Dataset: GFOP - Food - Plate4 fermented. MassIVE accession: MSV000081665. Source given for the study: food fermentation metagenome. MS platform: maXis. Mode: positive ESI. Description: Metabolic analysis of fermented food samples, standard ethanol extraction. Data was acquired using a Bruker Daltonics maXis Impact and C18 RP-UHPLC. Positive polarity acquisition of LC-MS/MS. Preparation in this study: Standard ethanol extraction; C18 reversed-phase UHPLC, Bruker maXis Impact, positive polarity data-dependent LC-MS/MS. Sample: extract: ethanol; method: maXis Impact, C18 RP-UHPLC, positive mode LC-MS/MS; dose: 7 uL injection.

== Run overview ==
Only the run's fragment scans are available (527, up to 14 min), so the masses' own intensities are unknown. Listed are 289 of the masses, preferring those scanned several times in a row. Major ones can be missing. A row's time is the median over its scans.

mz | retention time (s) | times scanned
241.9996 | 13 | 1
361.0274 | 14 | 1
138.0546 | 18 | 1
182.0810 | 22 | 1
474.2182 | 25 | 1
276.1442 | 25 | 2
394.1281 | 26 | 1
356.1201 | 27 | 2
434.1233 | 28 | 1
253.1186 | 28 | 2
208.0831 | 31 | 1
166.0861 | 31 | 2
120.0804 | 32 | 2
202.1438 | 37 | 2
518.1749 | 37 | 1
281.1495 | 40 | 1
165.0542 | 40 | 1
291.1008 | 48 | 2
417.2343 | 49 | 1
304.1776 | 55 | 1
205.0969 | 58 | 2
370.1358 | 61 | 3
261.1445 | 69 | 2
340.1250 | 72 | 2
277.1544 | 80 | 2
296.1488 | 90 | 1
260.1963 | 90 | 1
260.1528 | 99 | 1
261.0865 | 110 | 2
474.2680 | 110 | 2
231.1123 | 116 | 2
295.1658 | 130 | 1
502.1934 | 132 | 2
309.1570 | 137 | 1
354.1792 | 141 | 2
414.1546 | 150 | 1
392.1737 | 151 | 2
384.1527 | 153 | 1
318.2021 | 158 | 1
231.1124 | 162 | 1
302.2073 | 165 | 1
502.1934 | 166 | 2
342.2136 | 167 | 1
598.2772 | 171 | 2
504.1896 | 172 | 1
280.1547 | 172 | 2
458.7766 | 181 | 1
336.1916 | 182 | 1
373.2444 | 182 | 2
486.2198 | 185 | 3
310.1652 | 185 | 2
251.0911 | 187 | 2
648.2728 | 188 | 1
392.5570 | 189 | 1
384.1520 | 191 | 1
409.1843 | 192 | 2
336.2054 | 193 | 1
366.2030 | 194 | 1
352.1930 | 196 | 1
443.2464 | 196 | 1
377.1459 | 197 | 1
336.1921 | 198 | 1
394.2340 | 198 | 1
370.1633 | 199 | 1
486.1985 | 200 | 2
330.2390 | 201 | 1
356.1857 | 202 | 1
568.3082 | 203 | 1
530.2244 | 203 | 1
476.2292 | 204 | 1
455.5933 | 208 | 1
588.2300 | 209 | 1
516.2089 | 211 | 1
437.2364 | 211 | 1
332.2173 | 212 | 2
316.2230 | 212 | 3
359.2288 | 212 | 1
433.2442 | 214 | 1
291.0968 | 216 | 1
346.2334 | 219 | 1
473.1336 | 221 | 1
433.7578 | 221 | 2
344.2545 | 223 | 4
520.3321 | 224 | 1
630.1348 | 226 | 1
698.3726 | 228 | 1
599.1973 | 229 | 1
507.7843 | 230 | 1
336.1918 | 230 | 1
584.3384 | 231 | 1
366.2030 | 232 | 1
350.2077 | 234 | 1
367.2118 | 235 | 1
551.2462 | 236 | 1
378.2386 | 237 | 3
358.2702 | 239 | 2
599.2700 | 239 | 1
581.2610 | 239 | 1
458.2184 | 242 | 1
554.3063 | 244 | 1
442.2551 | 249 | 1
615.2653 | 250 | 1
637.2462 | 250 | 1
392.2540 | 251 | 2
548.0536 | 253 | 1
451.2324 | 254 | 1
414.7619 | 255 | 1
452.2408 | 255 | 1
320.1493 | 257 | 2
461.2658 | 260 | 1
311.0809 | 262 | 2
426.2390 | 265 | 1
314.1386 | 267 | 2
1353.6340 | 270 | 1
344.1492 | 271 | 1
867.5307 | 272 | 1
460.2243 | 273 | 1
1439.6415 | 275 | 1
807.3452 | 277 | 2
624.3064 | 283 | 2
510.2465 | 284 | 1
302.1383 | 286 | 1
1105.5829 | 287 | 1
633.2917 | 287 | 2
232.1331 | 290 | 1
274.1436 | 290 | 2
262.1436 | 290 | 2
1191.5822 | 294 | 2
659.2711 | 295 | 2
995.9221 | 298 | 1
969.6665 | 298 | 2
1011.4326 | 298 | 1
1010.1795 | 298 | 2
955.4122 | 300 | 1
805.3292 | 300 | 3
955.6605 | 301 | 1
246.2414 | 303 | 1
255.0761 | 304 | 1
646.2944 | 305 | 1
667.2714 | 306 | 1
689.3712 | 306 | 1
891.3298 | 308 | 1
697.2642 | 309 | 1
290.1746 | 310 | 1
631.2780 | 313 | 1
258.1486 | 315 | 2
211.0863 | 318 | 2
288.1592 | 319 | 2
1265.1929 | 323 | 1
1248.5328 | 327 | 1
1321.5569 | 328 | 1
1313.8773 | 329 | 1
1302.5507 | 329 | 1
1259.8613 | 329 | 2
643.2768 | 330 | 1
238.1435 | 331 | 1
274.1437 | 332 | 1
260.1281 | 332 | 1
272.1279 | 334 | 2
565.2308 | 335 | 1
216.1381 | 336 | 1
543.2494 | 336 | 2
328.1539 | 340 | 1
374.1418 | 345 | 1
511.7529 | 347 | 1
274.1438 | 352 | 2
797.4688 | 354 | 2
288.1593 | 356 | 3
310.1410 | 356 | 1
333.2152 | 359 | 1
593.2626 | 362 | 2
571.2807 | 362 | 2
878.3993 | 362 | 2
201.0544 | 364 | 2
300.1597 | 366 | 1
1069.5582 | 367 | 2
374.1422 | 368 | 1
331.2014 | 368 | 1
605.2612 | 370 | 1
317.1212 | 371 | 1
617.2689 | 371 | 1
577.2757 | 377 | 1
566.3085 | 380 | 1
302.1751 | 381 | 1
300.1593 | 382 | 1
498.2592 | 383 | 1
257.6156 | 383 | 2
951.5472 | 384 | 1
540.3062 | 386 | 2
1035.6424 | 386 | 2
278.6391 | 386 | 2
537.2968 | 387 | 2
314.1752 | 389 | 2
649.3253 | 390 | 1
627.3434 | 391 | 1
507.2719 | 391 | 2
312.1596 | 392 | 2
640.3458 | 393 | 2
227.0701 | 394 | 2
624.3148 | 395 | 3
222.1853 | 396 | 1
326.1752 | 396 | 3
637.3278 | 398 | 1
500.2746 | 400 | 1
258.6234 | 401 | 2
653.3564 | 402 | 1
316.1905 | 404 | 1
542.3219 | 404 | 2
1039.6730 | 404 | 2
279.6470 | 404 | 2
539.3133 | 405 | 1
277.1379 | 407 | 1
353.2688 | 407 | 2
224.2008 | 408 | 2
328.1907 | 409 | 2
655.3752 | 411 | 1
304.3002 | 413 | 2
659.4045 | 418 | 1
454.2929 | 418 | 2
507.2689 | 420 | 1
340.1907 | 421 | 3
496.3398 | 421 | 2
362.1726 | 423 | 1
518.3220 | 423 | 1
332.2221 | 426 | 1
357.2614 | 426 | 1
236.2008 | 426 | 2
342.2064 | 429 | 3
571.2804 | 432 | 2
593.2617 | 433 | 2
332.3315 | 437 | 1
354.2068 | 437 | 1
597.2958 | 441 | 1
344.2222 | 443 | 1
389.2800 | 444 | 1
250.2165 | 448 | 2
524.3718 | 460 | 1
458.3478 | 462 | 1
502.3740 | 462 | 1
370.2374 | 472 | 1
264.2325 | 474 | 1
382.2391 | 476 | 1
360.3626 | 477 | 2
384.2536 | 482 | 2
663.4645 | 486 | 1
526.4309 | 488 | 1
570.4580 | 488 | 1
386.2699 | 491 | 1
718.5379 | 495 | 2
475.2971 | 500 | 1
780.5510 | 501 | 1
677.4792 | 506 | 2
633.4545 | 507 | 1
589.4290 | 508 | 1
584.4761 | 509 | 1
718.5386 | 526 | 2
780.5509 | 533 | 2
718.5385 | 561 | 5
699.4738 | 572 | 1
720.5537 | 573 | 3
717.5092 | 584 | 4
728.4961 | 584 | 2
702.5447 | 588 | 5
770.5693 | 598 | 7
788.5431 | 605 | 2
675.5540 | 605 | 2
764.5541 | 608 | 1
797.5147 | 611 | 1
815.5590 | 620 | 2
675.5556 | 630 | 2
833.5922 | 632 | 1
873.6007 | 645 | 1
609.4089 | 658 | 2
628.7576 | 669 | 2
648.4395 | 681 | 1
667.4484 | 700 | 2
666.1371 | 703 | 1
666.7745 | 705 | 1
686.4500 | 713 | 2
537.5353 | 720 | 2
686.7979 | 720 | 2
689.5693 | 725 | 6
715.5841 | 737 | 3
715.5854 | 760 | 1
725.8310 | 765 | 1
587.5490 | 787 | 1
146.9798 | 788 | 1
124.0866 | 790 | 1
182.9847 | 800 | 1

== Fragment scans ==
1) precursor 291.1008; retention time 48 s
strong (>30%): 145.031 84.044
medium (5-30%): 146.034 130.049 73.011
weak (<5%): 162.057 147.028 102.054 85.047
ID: Putatively Glutamyl-S-allylcysteine (C11H18N2O5S, [M+H]+): C=CCSCC(NC(=O)CCC(N)C(=O)O)C(=O)O. Compound class: Organic acids and derivatives / Carboxylic acids and derivatives.
Peak formulas, by exact mass: m/z 73.011 C3H5S+ | m/z 84.044 C4H6NO+ | m/z 130.049 C5H8NO3+ (piece *C(=O)CCC(N)C(=O)O) | m/z 145.031 C6H9O2S+ (piece *C(CSCC=C)C(=O)O) | m/z 162.057 C6H12NO2S+ (piece *NC(CSCC=C)C(=O)O)

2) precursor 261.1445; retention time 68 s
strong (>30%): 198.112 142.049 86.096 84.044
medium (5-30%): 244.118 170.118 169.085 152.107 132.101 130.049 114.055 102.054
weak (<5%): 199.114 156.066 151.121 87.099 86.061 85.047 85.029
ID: gamma-Glutamylleucine, CC(C)CC(NC(=O)CCC(N)C(=O)O)C(=O)O or a close isomer (C11H20N2O5, [M+H]+). Class: Carboxylic acids and derivatives.
Peak formulas, by exact mass: m/z 84.044 C4H6NO+ | m/z 86.096 C5H12N+ | m/z 102.054 C4H8NO2+ | m/z 114.055 C5H8NO2+ | m/z 130.049 C5H8NO3+ | m/z 132.101 C6H14NO2+ | m/z 142.049 C6H8NO3+ | m/z 152.107 C9H14NO+ | m/z 169.085 C9H13O3+ | m/z 170.118 C9H16NO2+ | m/z 198.112 C10H16NO3+ | m/z 244.118 C11H18NO5+
Possible structures for C11H20N2O5 [M+H]+ (probability): gamma-Glutamylleucine, CC(C)CC(NC(=O)CCC(N)C(=O)O)C(=O)O, p=48% | gamma-Glu-Ile, CCC(C)C(NC(=O)CCC(N)C(=O)O)C(=O)O, p=5% | CC(C)CC(NC(CCC(N)=O)C(=O)O)C(=O)O, p=4% | Glu-Leu, CC(C)CC(NC(=O)C(N)CCC(=O)O)C(=O)O, p=3% | none of these, p=40%

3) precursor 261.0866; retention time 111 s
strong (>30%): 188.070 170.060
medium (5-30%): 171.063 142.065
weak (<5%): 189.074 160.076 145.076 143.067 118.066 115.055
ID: [M+H]+ of C13H12N2O4; best candidate, uncertain: O=C(O)C1Cc2c([nH]c3ccccc23)C(C(=O)O)N1.
Peak formulas, by exact mass: m/z 115.055 C9H7+ | m/z 142.065 C10H8N+ | m/z 145.076 C9H9N2+ | m/z 170.060 C11H8NO+ | m/z 188.070 C11H10NO2+
Possible structures for C13H12N2O4 [M+H]+ (probability): O=C(O)C1Cc2c([nH]c3ccccc23)C(C(=O)O)N1, p=59% | none of these, p=41%

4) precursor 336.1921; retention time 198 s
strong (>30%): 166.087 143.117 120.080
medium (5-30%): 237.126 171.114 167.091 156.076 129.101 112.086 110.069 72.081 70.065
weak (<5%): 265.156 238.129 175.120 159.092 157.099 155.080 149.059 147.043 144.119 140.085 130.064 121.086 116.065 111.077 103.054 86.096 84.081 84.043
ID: Tentatively Ala-Val-Phe, CC(N)C(=O)NC(C(=O)NC(Cc1ccccc1)C(=O)O)C(C)C or a related isomer (C17H25N3O4, [M+H]+). Class: Polypeptides.
Peak formulas, by exact mass: m/z 70.065 C4H8N+ | m/z 72.081 C4H10N+ | m/z 84.081 C5H10N+ | m/z 86.096 C5H12N+ | m/z 103.054 C8H7+ | m/z 112.086 C5H10N3+ | m/z 120.080 C8H10N+ | m/z 143.117 C7H15N2O+ | m/z 147.043 C9H7O2+ | m/z 156.076 C6H10N3O2+ | m/z 159.092 C10H11N2+ | m/z 166.087 C9H12NO2+
Possible structures for C17H25N3O4 [M+H]+ (probability): Ala-Val-Phe, CC(N)C(=O)NC(C(=O)NC(Cc1ccccc1)C(=O)O)C(C)C, p=25% | Val-Ala-Phe, CC(NC(=O)C(N)C(C)C)C(=O)NC(Cc1ccccc1)C(=O)O, p=7% | none of these, p=68%

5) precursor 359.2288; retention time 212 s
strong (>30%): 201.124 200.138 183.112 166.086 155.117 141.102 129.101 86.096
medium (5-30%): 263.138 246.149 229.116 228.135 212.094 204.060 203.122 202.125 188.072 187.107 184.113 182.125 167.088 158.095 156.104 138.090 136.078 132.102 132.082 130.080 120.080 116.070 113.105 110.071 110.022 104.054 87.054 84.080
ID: Tentatively Asn-Ile-Leu, CCC(C)C(NC(=O)C(N)CC(N)=O)C(=O)NC(CC(C)C)C(=O)O or a related isomer (C16H30N4O5, [M+H]+). Class: Polypeptides.
Peak formulas, by exact mass: m/z 84.080 C5H10N+ | m/z 86.096 C5H12N+ | m/z 87.054 C3H7N2O+ | m/z 110.071 C5H8N3+ | m/z 116.070 C5H10NO2+ | m/z 120.080 C8H10N+ | m/z 129.101 C6H13N2O+ | m/z 132.102 C6H14NO2+ | m/z 138.090 C6H10N4+• | m/z 141.102 C7H13N2O+ | m/z 155.117 C8H15N2O+ | m/z 158.095 C11H12N+ | m/z 166.086 C9H12NO2+ | m/z 183.112 C9H15N2O2+ | m/z 187.107 C8H15N2O3+ | m/z 200.138 C9H18N3O2+ | m/z 204.060 C6H10N3O5+ | m/z 212.094 C13H12N2O+• | m/z 246.149 C15H20NO2+ | m/z 263.138 C14H19N2O3+

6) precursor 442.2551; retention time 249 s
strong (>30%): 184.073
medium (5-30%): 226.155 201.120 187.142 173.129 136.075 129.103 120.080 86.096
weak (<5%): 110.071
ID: A weak lead: LPC 11:0;O, C19H40NO8P, [M+H]+.
Peak formulas, by exact mass: m/z 86.096 C5H12N+ | m/z 120.080 C8H10N+ | m/z 136.075 C8H10NO+ | m/z 184.073 C5H15NO4P+ | m/z 226.155 C9H25NO3P+

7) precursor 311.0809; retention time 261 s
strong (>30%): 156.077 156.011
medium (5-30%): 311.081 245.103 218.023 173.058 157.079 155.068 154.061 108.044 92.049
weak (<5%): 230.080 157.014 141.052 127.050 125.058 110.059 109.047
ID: [M+H]+ of C12H14N4O4S, probably Sulfadimethoxine, COc1cc(NS(=O)(=O)c2ccc(N)cc2)nc(OC)n1. Class: Benzene and substituted derivatives.
Peak formulas, by exact mass: m/z 92.049 C6H6N+ (piece *c1ccc(N)cc1) | m/z 108.044 C6H6NO+ | m/z 154.061 C6H8N3O2+ (piece *Nc1cc(OC)nc(OC)n1) | m/z 156.011 C6H6NO2S+ (piece *S(=O)(=O)c1ccc(N)cc1) | m/z 156.077 C6H10N3O2+ (piece *Nc1cc(OC)nc(OC)n1) | m/z 218.023 C6H8N3O4S+ (piece *S(=O)(=O)Nc1cc(OC)nc(OC)n1) | m/z 245.103 C12H13N4O2+ | m/z 311.081 C12H15N4O4S+ precursor
Possible structures for C12H14N4O4S [M+H]+ (probability): Sulfadimethoxine, COc1cc(NS(=O)(=O)c2ccc(N)cc2)nc(OC)n1, p=79% | sulphamoprine, COc1cc(OC)nc(NS(=O)(=O)c2ccc(N)cc2)n1, p=9% | Sulfadoxine, COc1ncnc(NS(=O)(=O)c2ccc(N)cc2)c1OC, p=5% | none of these, p=7%

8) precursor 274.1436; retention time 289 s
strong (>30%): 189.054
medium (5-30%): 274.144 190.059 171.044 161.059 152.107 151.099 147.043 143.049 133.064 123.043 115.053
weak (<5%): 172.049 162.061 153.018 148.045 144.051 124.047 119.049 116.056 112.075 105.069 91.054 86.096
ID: [M+H]+ of C16H19NO3; best candidate, uncertain: O=C(C=CC=Cc1ccc(O)c(O)c1)N1CCCCC1.
Peak formulas, by exact mass: m/z 112.075 C6H10NO+ | m/z 115.053 C9H7+ | m/z 119.049 C8H7O+ | m/z 123.043 C7H7O2+ | m/z 133.064 C9H9O+ | m/z 143.049 C10H7O+ | m/z 147.043 C9H7O2+ | m/z 151.099 C9H13NO+• | m/z 152.107 C9H14NO+ | m/z 161.059 C10H9O2+ | m/z 171.044 C11H7O2+ | m/z 189.054 C11H9O3+ | m/z 274.144 C16H20NO3+ precursor
Possible structures for C16H19NO3 [M+H]+ (probability): O=C(C=CC=Cc1ccc(O)c(O)c1)N1CCCCC1, p=65% | O=C(C=CC=Cc1cccc(O)c1O)N1CCCCC1 (in silico), p=3% | none of these, p=32%

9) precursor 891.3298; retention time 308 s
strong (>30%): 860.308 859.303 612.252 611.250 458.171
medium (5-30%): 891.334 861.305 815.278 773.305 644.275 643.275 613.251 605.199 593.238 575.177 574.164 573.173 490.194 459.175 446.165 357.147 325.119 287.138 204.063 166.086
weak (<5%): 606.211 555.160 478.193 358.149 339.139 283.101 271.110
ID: [M+H]+ of C44H50N4O16; probably Ep-PxB-4, C=CC1=C(C)C(=Cc2[nH]c(C3c4[nH]c(Cc5[nH]c(C=O)c(C)c5CCOC5OC(COC(=O)CC(=O)O)C(O)C(O)C5O)c(C)c4C(=O)C3C(=O)OC)c(CCC(=O)O)c2C)NC1=O or a near isomer. Class: Tetrapyrroles and derivatives.
Peak formulas, by exact mass: m/z 166.086 C9H12NO2+ | m/z 204.063 C9H8N4O2+• | m/z 283.101 C10H19O9+ | m/z 287.138 C16H19N2O3+ | m/z 339.139 C12H23N2O9+ | m/z 357.147 C24H21O3+ | m/z 490.194 C27H28N3O6+ | m/z 555.160 C27H27N2O11+ | m/z 573.173 C32H29O10+ | m/z 574.164 C26H28N3O12+ | m/z 644.275 C39H38N3O6+ | m/z 859.303 C43H47N4O15+ | m/z 860.308 C43H48N4O15+• | m/z 891.334 C44H51N4O16+ precursor

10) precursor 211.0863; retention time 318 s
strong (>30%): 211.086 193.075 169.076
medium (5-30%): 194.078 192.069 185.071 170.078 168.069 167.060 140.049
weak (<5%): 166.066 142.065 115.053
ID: Neutral formula C13H10N2O ([M+H]+); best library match 1-acetyl beta carboline, SMILES CC(=O)c1nccc2c1[nH]c1ccccc12. Isomers are not excluded. (Harmala alkaloids).
Peak formulas, by exact mass: m/z 167.060 C11H7N2+ | m/z 169.076 C11H9N2+ | m/z 185.071 C11H9N2O+ | m/z 193.075 C13H9N2+ | m/z 211.086 C13H11N2O+ precursor

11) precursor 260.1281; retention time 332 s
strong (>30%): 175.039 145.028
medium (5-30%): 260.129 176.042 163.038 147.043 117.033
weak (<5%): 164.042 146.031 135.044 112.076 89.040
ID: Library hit: Ilepcimide; C15H17NO3; [M+H]+; O=C(C=Cc1ccc2c(c1)OCO2)N1CCCCC1. Belongs to Phenylpropanoids and polyketides / Cinnamic acids and derivatives.
Peak formulas, by exact mass: m/z 112.076 C6H10NO+ (piece *C(=O)N1CCCCC1) | m/z 117.033 C8H5O+ | m/z 135.044 C8H7O2+ | m/z 145.028 C9H5O2+ | m/z 147.043 C9H7O2+ coumaroyl acylium | m/z 163.038 C9H7O3+ caffeoyl acylium | m/z 175.039 C10H7O3+ (piece *C(=O)C=Cc1ccc2c(c1)OCO2) | m/z 260.129 C15H18NO3+ precursor

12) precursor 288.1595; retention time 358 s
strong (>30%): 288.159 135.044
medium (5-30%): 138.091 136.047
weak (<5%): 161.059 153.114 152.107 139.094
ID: Neutral formula C17H21NO3 ([M+H]+); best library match Piperanine, SMILES O=C(C=CCCc1ccc2c(c1)OCO2)N1CCCCC1. Isomers are not excluded. (Benzodioxoles).
Peak formulas, by exact mass: m/z 135.044 C8H7O2+ methylenedioxybenzyl or methoxybenzoyl | m/z 138.091 C8H12NO+ (piece *C=CC(=O)N1CCCCC1) | m/z 152.107 C9H14NO+ (piece *CC=CC(=O)N1CCCCC1) | m/z 161.059 C10H9O2+ | m/z 288.159 C17H22NO3+ precursor

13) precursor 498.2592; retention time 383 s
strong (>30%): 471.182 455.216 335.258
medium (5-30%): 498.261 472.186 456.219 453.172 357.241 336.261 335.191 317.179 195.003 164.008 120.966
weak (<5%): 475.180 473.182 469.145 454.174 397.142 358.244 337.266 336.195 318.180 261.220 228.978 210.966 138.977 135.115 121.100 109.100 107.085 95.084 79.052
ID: A weak lead: LPE 18:3, C23H42NO7P, [M+Na]+.

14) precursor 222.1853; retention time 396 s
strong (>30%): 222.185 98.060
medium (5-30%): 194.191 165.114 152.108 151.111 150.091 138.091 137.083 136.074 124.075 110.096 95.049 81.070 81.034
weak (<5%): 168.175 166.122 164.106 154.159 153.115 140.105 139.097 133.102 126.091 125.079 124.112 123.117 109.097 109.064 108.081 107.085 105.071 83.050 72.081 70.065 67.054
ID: Likely the lipid FA 10:2 amide of pyrrolidine (C14H23NO, [M+H]+).
Peak formulas, by exact mass: m/z 67.054 C5H7+ | m/z 70.065 C4H8N+ | m/z 72.081 C4H10N+ | m/z 81.034 C5H5O+ | m/z 81.070 C6H9+ | m/z 83.050 C5H7O+ | m/z 95.049 C6H7O+ | m/z 98.060 C5H8NO+ | m/z 107.085 C8H11+ | m/z 108.081 C7H10N+ | m/z 109.064 C7H9O+ | m/z 110.096 C7H12N+ | m/z 123.117 C9H15+ | m/z 124.075 C7H10NO+ | m/z 124.112 C8H14N+ | m/z 126.091 C7H12NO+ | m/z 137.083 C8H11NO+• | m/z 138.091 C8H12NO+ | m/z 150.091 C9H12NO+ | m/z 151.111 C10H15O+ | m/z 154.159 C10H20N+ | m/z 164.106 C10H14NO+ | m/z 165.114 C10H15NO+• | m/z 166.122 C10H16NO+ | m/z 222.185 C14H24NO+ precursor

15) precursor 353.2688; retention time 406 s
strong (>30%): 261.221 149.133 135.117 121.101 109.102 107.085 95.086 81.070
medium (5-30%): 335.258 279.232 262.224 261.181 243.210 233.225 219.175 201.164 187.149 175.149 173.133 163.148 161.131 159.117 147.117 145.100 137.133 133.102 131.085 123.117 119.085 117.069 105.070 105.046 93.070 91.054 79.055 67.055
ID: Lipid MG 18:3 (C21H36O4, [M+H]+); chains and positions are not fixed.
Peak formulas, by exact mass: m/z 67.055 C5H7+ | m/z 79.055 C6H7+ | m/z 81.070 C6H9+ | m/z 91.054 C7H7+ | m/z 93.070 C7H9+ | m/z 95.086 C7H11+ | m/z 105.070 C8H9+ | m/z 107.085 C8H11+ | m/z 109.102 C8H13+ | m/z 117.069 C9H9+ | m/z 119.085 C9H11+ | m/z 121.101 C9H13+ | m/z 123.117 C9H15+ | m/z 131.085 C10H11+ | m/z 135.117 C10H15+ | m/z 145.100 C11H13+ | m/z 147.117 C11H15+ | m/z 149.133 C11H17+ | m/z 161.131 C12H17+ | m/z 163.148 C12H19+ | m/z 173.133 C13H17+ | m/z 233.225 C17H29+ | m/z 243.210 C18H27+ | m/z 261.221 C18H29O+ | m/z 279.232 C18H31O2+ | m/z 335.258 C21H35O3+

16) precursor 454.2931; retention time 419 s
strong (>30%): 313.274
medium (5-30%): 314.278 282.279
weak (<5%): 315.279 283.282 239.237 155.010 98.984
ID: lysophosphatidylethanolamine; LPE 16:0; C21H44NO7P; [M+H]+.
Peak formulas, by exact mass: m/z 155.010 C3H8O5P+ | m/z 282.279 C18H36NO+

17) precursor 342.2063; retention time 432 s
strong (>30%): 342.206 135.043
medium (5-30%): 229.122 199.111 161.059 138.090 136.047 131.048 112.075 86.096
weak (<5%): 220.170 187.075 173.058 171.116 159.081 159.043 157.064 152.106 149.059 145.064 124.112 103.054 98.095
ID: Level 2: Pipernonaline | C21H27NO3 | [M+H]+ | O=C(C=CCCCCC=Cc1ccc2c(c1)OCO2)N1CCCCC1 A positional isomer or stereoisomer could give the same spectrum. Class: Organoheterocyclic compounds > Benzodioxoles.
Peak formulas, by exact mass: m/z 86.096 C5H12N+ (piece *N1CCCCC1) | m/z 98.095 C6H12N+ | m/z 103.054 C8H7+ | m/z 112.075 C6H10NO+ (piece *C(=O)N1CCCCC1) | m/z 124.112 C8H14N+ | m/z 131.048 C9H7O+ | m/z 135.043 C8H7O2+ | m/z 138.090 C8H12NO+ (piece *C=CC(=O)N1CCCCC1) | m/z 145.064 C10H9O+ | m/z 149.059 C9H9O2+ (piece *C=Cc1ccc2c(c1)OCO2) | m/z 152.106 C9H14NO+ (piece *CC=CC(=O)N1CCCCC1) | m/z 157.064 C11H9O+ | m/z 159.043 C10H7O2+ | m/z 161.059 C10H9O2+ (piece *CC=Cc1ccc2c(c1)OCO2) | m/z 171.116 C13H15+ | m/z 187.075 C12H11O2+ | m/z 199.111 C14H15O+ | m/z 220.170 C14H22NO+ (piece *C=CCCCCC=CC(=O)N1CCCCC1) | m/z 229.122 C15H17O2+ (piece *C=CCCCCC=Cc1ccc2c(c1)OCO2) | m/z 342.206 C21H28NO3+ precursor

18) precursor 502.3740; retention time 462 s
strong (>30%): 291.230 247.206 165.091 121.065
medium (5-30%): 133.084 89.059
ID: Tentatively CCCCCCCCCc1ccc(OCCOCCOCCOCCOCCOCCO)cc1 or a related isomer (C27H48O7, [M+NH4]+). Class: Benzene and substituted derivatives.
Peak formulas, by exact mass: m/z 121.065 C8H9O+ | m/z 165.091 C10H13O2+ | m/z 247.206 C17H27O+
Possible structures for C27H48O7 [M+NH4]+ (probability): CCCCCCCCCc1ccc(OCCOCCOCCOCCOCCOCCO)cc1, p=37% | CCCCCCC(C)(C)c1ccc(OCCOCCOCCOCCOCCOCCO)cc1, p=29% | CCC(C)CCC(CC)c1ccc(OCCOCCOCCOCCOCCOCCO)cc1, p=4% | none of these, p=30%

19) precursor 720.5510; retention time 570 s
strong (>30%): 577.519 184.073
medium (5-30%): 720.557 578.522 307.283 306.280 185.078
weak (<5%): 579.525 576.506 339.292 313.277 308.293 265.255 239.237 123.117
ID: Lipid: PC 31:0 (C39H78NO8P, [M+H]+).
Peak formulas, by exact mass: m/z 184.073 C5H15NO4P+ | m/z 577.519 C37H69O4+ | m/z 720.557 C39H79NO8P+ precursor

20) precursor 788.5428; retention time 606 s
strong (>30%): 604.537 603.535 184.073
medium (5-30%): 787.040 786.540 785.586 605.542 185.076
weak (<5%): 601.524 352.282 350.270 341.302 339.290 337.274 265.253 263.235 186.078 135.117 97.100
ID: Level 3: PS 36:2 | C42H78NO10P | [M+H]+.
Peak formulas, by exact mass: m/z 603.535 C39H71O4+

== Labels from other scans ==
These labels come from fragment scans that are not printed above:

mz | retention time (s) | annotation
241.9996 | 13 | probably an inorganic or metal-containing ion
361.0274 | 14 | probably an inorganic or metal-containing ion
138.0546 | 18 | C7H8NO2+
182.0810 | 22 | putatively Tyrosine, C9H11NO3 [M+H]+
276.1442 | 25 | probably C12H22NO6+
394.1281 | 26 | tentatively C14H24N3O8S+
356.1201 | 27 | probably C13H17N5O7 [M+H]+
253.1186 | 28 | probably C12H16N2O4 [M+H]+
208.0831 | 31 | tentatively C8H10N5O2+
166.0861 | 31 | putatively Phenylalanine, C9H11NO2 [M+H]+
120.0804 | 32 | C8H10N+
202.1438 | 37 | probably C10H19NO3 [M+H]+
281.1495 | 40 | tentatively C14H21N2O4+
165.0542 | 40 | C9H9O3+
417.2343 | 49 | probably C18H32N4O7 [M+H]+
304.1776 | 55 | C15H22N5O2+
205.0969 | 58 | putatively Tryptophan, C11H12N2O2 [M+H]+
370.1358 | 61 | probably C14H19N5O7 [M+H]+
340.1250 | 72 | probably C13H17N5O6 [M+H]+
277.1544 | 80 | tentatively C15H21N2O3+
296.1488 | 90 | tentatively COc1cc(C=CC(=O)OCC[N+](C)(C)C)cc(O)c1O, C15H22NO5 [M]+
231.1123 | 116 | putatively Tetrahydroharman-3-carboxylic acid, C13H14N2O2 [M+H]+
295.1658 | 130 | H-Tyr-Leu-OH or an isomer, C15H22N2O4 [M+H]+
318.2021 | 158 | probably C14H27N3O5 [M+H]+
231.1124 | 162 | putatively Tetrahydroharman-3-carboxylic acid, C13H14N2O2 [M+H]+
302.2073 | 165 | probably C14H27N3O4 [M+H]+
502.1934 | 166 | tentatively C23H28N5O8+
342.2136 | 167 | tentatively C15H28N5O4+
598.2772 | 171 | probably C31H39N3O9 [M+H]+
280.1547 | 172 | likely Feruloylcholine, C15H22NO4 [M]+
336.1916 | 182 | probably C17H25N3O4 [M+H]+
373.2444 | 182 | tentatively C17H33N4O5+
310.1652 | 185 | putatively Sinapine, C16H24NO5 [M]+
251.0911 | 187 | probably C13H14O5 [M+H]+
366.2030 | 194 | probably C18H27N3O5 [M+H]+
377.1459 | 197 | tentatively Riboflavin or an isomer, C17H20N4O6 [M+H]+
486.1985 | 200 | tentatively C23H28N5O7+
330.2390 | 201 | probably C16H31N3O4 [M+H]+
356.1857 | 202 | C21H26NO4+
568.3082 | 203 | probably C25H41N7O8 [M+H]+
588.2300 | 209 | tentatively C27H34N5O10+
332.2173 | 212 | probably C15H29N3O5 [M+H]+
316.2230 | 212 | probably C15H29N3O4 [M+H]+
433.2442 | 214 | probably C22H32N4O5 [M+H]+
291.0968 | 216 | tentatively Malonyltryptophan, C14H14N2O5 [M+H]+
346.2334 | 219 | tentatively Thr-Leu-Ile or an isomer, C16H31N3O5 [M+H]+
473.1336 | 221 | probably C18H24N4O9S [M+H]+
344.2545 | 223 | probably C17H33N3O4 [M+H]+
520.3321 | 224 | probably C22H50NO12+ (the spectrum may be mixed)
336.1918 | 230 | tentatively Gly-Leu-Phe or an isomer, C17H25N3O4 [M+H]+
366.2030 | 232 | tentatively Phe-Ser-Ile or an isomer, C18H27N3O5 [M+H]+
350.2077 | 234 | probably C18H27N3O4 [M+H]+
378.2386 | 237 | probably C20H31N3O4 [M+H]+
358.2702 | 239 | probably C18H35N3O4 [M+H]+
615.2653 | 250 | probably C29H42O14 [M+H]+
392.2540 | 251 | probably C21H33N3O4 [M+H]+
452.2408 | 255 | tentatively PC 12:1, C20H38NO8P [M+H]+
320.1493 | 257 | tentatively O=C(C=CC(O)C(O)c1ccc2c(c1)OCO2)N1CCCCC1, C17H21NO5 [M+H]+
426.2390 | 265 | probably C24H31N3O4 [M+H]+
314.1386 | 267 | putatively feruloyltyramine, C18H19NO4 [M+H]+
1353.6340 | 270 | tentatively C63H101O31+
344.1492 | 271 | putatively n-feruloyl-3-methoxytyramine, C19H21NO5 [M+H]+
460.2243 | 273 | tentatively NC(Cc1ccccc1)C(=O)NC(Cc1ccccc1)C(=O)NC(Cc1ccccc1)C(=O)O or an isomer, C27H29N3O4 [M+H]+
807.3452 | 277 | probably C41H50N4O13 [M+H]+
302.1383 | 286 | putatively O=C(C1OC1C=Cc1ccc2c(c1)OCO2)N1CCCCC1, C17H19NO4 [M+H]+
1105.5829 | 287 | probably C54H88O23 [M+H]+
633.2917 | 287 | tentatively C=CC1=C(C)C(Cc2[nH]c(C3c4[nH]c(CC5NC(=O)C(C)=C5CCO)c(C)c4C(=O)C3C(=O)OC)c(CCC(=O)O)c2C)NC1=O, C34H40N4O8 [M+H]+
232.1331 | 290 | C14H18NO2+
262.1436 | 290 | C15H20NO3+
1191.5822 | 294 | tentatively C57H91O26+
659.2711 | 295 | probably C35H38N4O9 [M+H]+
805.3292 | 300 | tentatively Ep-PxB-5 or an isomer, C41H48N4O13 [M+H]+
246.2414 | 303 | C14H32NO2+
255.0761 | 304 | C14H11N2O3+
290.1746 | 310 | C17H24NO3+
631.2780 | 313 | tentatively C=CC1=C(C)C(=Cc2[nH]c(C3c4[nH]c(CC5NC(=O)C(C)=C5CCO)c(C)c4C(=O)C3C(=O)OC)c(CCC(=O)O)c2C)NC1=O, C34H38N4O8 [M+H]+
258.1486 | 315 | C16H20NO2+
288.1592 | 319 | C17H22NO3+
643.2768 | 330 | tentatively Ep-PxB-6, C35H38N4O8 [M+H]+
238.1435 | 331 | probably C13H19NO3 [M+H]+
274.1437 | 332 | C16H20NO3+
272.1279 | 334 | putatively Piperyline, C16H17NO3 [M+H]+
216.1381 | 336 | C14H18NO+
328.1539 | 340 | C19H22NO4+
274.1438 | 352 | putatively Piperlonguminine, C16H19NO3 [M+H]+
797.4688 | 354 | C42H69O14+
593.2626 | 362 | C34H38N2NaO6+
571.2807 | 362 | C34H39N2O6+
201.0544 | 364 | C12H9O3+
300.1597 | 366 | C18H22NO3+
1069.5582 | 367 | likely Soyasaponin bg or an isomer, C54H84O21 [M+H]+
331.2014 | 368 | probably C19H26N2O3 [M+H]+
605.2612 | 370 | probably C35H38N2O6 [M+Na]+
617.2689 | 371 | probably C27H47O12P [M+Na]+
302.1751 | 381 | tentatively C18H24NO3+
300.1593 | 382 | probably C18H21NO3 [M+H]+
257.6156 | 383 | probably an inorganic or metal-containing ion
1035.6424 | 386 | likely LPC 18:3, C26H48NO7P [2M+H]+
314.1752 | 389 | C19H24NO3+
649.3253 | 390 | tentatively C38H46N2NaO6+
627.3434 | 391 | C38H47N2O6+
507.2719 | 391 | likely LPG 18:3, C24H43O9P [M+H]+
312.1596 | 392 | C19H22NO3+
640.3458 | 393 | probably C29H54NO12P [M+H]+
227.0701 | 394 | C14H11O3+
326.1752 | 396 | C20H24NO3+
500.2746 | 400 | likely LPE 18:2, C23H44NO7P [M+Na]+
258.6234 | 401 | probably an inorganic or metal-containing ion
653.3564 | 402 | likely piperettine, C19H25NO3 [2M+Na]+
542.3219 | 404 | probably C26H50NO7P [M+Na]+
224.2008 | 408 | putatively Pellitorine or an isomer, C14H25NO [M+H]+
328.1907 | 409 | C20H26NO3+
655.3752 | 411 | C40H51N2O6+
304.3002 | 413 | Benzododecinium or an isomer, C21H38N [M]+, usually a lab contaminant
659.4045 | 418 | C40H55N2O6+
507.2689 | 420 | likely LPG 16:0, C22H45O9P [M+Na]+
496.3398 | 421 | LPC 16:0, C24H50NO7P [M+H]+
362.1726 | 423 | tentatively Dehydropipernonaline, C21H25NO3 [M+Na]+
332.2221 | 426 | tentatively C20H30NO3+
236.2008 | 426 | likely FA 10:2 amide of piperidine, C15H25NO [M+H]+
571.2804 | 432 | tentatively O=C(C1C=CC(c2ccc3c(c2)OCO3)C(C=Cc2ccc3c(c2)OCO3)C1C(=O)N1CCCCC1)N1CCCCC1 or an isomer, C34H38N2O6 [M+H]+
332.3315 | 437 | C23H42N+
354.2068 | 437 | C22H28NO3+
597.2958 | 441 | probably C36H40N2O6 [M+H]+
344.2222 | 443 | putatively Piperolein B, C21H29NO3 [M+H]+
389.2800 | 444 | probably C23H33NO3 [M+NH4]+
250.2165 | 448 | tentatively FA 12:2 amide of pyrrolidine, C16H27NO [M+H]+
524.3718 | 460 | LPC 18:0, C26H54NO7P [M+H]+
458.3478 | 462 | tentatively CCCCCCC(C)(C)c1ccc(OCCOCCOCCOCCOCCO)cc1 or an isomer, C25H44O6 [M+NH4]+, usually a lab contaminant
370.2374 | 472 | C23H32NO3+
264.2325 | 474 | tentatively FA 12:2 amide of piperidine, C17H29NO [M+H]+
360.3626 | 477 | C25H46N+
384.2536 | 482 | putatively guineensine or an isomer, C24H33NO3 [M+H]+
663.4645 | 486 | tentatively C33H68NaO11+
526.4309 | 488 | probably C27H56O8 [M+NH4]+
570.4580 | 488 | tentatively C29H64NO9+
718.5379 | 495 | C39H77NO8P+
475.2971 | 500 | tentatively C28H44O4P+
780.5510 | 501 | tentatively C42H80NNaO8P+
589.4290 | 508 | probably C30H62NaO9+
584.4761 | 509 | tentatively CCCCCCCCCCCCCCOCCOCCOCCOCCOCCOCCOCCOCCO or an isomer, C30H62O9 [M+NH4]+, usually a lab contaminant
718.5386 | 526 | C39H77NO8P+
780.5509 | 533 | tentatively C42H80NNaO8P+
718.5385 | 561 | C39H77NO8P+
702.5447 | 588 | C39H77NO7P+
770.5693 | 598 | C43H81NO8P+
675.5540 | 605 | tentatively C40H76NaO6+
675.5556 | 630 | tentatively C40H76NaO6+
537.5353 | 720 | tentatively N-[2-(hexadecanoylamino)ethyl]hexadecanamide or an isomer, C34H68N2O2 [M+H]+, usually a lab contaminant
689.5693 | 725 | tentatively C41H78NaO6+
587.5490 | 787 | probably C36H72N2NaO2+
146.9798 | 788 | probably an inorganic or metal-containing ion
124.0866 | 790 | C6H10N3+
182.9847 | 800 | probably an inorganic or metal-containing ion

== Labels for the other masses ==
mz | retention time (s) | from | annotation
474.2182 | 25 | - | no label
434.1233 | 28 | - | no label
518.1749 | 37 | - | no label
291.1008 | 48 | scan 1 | putatively Glutamyl-S-allylcysteine, C11H18N2O5S [M+H]+
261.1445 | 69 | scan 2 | gamma-Glutamylleucine or an isomer, C11H20N2O5 [M+H]+
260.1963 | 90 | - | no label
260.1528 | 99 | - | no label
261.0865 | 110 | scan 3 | tentatively O=C(O)C1Cc2c([nH]c3ccccc23)C(C(=O)O)N1, C13H12N2O4 [M+H]+
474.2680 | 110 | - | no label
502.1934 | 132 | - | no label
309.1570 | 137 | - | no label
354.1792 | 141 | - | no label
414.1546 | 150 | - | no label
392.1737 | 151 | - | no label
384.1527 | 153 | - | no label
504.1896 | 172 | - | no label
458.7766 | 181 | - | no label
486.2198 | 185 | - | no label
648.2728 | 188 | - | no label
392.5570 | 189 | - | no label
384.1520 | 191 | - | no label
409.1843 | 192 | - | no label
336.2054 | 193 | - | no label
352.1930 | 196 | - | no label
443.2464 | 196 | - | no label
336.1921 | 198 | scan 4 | tentatively Ala-Val-Phe or an isomer, C17H25N3O4 [M+H]+
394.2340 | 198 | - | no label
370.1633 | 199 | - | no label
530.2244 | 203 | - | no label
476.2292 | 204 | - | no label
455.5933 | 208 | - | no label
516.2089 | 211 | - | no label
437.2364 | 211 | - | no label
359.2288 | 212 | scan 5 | tentatively Asn-Ile-Leu or an isomer, C16H30N4O5 [M+H]+
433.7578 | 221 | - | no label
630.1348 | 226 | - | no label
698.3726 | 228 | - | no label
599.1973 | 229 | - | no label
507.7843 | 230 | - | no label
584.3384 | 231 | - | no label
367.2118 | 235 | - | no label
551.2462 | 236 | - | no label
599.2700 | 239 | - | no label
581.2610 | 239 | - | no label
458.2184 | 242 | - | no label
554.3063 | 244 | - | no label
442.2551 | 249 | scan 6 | tentatively LPC 11:0;O, C19H40NO8P [M+H]+
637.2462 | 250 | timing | probably [M+Na]+ of the molecule that gives 615.2653 (C29H42O14)
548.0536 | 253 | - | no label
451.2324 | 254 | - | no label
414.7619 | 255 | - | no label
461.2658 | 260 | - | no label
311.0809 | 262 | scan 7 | likely Sulfadimethoxine, C12H14N4O4S [M+H]+, often an added standard
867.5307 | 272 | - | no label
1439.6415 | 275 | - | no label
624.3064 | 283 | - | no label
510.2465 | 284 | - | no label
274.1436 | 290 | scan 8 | tentatively O=C(C=CC=Cc1ccc(O)c(O)c1)N1CCCCC1, C16H19NO3 [M+H]+
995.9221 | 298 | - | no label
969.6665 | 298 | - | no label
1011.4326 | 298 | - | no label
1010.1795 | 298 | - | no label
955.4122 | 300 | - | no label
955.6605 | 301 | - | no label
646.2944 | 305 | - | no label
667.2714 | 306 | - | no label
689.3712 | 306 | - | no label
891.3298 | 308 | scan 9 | likely Ep-PxB-4 or an isomer, C44H50N4O16 [M+H]+
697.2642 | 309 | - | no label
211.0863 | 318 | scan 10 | putatively 1-acetyl beta carboline, C13H10N2O [M+H]+
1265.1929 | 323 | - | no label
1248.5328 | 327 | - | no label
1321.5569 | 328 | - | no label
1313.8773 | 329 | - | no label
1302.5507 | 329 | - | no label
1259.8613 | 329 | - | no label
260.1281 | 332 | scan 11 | putatively Ilepcimide, C15H17NO3 [M+H]+
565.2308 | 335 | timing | probably [2M+Na]+ of the molecule that gives 272.1279 (putatively Piperyline)
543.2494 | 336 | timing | probably [2M+H]+ of the molecule that gives 272.1279 (putatively Piperyline)
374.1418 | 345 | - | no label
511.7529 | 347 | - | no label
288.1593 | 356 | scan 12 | putatively Piperanine, C17H21NO3 [M+H]+
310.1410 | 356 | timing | probably [M+Na]+ of the molecule that gives 288.1593 (putatively Piperanine)
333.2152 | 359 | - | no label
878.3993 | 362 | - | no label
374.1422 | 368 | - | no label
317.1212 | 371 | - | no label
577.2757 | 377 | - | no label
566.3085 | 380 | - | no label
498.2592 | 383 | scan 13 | tentatively LPE 18:3, C23H42NO7P [M+Na]+
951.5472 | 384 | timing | probably [2M+H]+ of the molecule that gives 498.2592 (tentatively LPE 18:3)
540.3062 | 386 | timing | probably [M+Na]+ of the molecule that gives 1035.6424 (likely LPC 18:3)
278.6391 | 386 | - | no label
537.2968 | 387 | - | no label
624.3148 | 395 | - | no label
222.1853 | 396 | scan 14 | likely FA 10:2 amide of pyrrolidine, C14H23NO [M+H]+
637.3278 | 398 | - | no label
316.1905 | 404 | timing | probably [M+H]+ of the molecule that gives 653.3564 (likely piperettine)
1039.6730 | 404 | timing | probably [2M+H]+ of the molecule that gives 542.3219 (C26H50NO7P)
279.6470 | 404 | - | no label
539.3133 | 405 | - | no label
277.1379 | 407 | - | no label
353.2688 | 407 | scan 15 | MG 18:3, C21H36O4 [M+H]+
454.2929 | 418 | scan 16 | LPE 16:0, C21H44NO7P [M+H]+
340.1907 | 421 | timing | probably [M+H]+ of the molecule that gives 362.1726 (tentatively Dehydropipernonaline)
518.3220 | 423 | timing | probably [M+Na]+ of the molecule that gives 496.3398 (LPC 16:0)
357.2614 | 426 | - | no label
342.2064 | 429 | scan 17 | putatively Pipernonaline, C21H27NO3 [M+H]+
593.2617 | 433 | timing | probably [M+Na]+ of the molecule that gives 571.2804 (C34H38N2O6)
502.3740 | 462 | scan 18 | tentatively CCCCCCCCCc1ccc(OCCOCCOCCOCCOCCOCCO)cc1 or an isomer, C27H48O7 [M+NH4]+, usually a lab contaminant
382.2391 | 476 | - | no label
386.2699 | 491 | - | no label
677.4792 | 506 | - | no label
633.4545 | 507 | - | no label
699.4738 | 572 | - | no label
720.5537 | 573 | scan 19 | PC 31:0, C39H78NO8P [M+H]+
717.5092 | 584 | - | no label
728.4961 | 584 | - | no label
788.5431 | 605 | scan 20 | PS 36:2, C42H78NO10P [M+H]+
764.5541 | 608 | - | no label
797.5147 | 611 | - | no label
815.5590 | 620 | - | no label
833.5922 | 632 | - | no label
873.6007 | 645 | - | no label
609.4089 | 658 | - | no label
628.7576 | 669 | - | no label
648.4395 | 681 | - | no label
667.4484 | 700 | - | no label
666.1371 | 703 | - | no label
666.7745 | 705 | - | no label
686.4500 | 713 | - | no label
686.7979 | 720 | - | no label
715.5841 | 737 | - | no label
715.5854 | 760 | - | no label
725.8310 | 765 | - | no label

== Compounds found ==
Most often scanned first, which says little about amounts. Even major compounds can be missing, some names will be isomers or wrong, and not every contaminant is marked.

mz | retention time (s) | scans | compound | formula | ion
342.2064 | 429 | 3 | putatively Pipernonaline | C21H27NO3 | [M+H]+
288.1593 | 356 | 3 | putatively Piperanine | C17H21NO3 | [M+H]+
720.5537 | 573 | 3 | PC 31:0 | C39H78NO8P | [M+H]+
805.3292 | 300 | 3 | tentatively Ep-PxB-5 or an isomer | C41H48N4O13 | [M+H]+
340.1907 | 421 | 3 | tentatively Dehydropipernonaline | C21H25NO3 | probably [M+H]+
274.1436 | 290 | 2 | tentatively O=C(C=CC=Cc1ccc(O)c(O)c1)N1CCCCC1 | C16H19NO3 | [M+H]+
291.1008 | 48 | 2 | putatively Glutamyl-S-allylcysteine | C11H18N2O5S | [M+H]+
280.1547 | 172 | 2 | likely Feruloylcholine | C15H22NO4 | [M]+
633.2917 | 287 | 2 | tentatively C=CC1=C(C)C(Cc2[nH]c(C3c4[nH]c(CC5NC(=O)C(C)=C5CCO)c(C)c4C(=O)C3C(=O)OC)c(CCC(=O)O)c2C)NC1=O | C34H40N4O8 | [M+H]+
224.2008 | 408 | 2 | putatively Pellitorine or an isomer | C14H25NO | [M+H]+
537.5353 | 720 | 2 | tentatively N-[2-(hexadecanoylamino)ethyl]hexadecanamide or an isomer, usually a lab contaminant | C34H68N2O2 | [M+H]+
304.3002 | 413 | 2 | Benzododecinium or an isomer, usually a lab contaminant | C21H38N | [M]+
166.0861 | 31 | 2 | putatively Phenylalanine | C9H11NO2 | [M+H]+
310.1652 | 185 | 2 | putatively Sinapine | C16H24NO5 | [M]+
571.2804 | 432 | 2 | tentatively O=C(C1C=CC(c2ccc3c(c2)OCO3)C(C=Cc2ccc3c(c2)OCO3)C1C(=O)N1CCCCC1)N1CCCCC1 or an isomer | C34H38N2O6 | [M+H]+
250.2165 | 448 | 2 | tentatively FA 12:2 amide of pyrrolidine | C16H27NO | [M+H]+
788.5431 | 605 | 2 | PS 36:2 | C42H78NO10P | [M+H]+
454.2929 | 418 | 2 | LPE 16:0 | C21H44NO7P | [M+H]+
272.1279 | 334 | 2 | putatively Piperyline | C16H17NO3 | [M+H]+
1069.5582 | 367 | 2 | likely Soyasaponin bg or an isomer | C54H84O21 | [M+H]+
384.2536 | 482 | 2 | putatively guineensine or an isomer | C24H33NO3 | [M+H]+
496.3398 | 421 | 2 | LPC 16:0 | C24H50NO7P | [M+H]+
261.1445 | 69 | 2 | gamma-Glutamylleucine or an isomer | C11H20N2O5 | [M+H]+
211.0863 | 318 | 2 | putatively 1-acetyl beta carboline | C13H10N2O | [M+H]+
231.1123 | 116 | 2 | putatively Tetrahydroharman-3-carboxylic acid | C13H14N2O2 | [M+H]+
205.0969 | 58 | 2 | putatively Tryptophan | C11H12N2O2 | [M+H]+
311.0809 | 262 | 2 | likely Sulfadimethoxine, often an added standard | C12H14N4O4S | [M+H]+
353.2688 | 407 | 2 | MG 18:3 | C21H36O4 | [M+H]+
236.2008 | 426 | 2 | likely FA 10:2 amide of piperidine | C15H25NO | [M+H]+
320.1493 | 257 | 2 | tentatively O=C(C=CC(O)C(O)c1ccc2c(c1)OCO2)N1CCCCC1 | C17H21NO5 | [M+H]+
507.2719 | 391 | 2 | likely LPG 18:3 | C24H43O9P | [M+H]+
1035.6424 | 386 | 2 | likely LPC 18:3 | C26H48NO7P | [2M+H]+
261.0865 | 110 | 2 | tentatively O=C(O)C1Cc2c([nH]c3ccccc23)C(C(=O)O)N1 | C13H12N2O4 | [M+H]+
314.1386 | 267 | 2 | putatively feruloyltyramine | C18H19NO4 | [M+H]+
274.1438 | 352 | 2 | putatively Piperlonguminine | C16H19NO3 | [M+H]+
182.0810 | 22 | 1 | putatively Tyrosine | C9H11NO3 | [M+H]+
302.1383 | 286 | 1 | putatively O=C(C1OC1C=Cc1ccc2c(c1)OCO2)N1CCCCC1 | C17H19NO4 | [M+H]+
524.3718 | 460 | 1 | LPC 18:0 | C26H54NO7P | [M+H]+
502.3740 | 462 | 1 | tentatively CCCCCCCCCc1ccc(OCCOCCOCCOCCOCCOCCO)cc1 or an isomer, usually a lab contaminant | C27H48O7 | [M+NH4]+
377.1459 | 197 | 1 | tentatively Riboflavin or an isomer | C17H20N4O6 | [M+H]+
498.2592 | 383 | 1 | tentatively LPE 18:3 | C23H42NO7P | [M+Na]+
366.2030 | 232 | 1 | tentatively Phe-Ser-Ile or an isomer | C18H27N3O5 | [M+H]+
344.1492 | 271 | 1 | putatively n-feruloyl-3-methoxytyramine | C19H21NO5 | [M+H]+
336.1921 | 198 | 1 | tentatively Ala-Val-Phe or an isomer | C17H25N3O4 | [M+H]+
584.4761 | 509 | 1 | tentatively CCCCCCCCCCCCCCOCCOCCOCCOCCOCCOCCOCCOCCO or an isomer, usually a lab contaminant | C30H62O9 | [M+NH4]+
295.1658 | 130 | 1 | H-Tyr-Leu-OH or an isomer | C15H22N2O4 | [M+H]+
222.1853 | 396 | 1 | likely FA 10:2 amide of pyrrolidine | C14H23NO | [M+H]+
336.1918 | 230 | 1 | tentatively Gly-Leu-Phe or an isomer | C17H25N3O4 | [M+H]+
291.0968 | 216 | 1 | tentatively Malonyltryptophan | C14H14N2O5 | [M+H]+
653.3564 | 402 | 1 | likely piperettine | C19H25NO3 | [2M+Na]+
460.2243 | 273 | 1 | tentatively NC(Cc1ccccc1)C(=O)NC(Cc1ccccc1)C(=O)NC(Cc1ccccc1)C(=O)O or an isomer | C27H29N3O4 | [M+H]+
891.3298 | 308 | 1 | likely Ep-PxB-4 or an isomer | C44H50N4O16 | [M+H]+
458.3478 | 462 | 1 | tentatively CCCCCCC(C)(C)c1ccc(OCCOCCOCCOCCOCCO)cc1 or an isomer, usually a lab contaminant | C25H44O6 | [M+NH4]+
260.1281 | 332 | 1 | putatively Ilepcimide | C15H17NO3 | [M+H]+
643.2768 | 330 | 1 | tentatively Ep-PxB-6 | C35H38N4O8 | [M+H]+
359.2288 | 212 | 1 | tentatively Asn-Ile-Leu or an isomer | C16H30N4O5 | [M+H]+
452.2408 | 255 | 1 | tentatively PC 12:1 | C20H38NO8P | [M+H]+
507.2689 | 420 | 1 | likely LPG 16:0 | C22H45O9P | [M+Na]+
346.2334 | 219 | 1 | tentatively Thr-Leu-Ile or an isomer | C16H31N3O5 | [M+H]+
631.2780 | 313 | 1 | tentatively C=CC1=C(C)C(=Cc2[nH]c(C3c4[nH]c(CC5NC(=O)C(C)=C5CCO)c(C)c4C(=O)C3C(=O)OC)c(CCC(=O)O)c2C)NC1=O | C34H38N4O8 | [M+H]+
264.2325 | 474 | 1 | tentatively FA 12:2 amide of piperidine | C17H29NO | [M+H]+
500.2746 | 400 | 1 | likely LPE 18:2 | C23H44NO7P | [M+Na]+
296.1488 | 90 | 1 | tentatively COc1cc(C=CC(=O)OCC[N+](C)(C)C)cc(O)c1O | C15H22NO5 | [M]+
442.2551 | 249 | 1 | tentatively LPC 11:0;O | C19H40NO8P | [M+H]+
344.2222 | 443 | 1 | putatively Piperolein B | C21H29NO3 | [M+H]+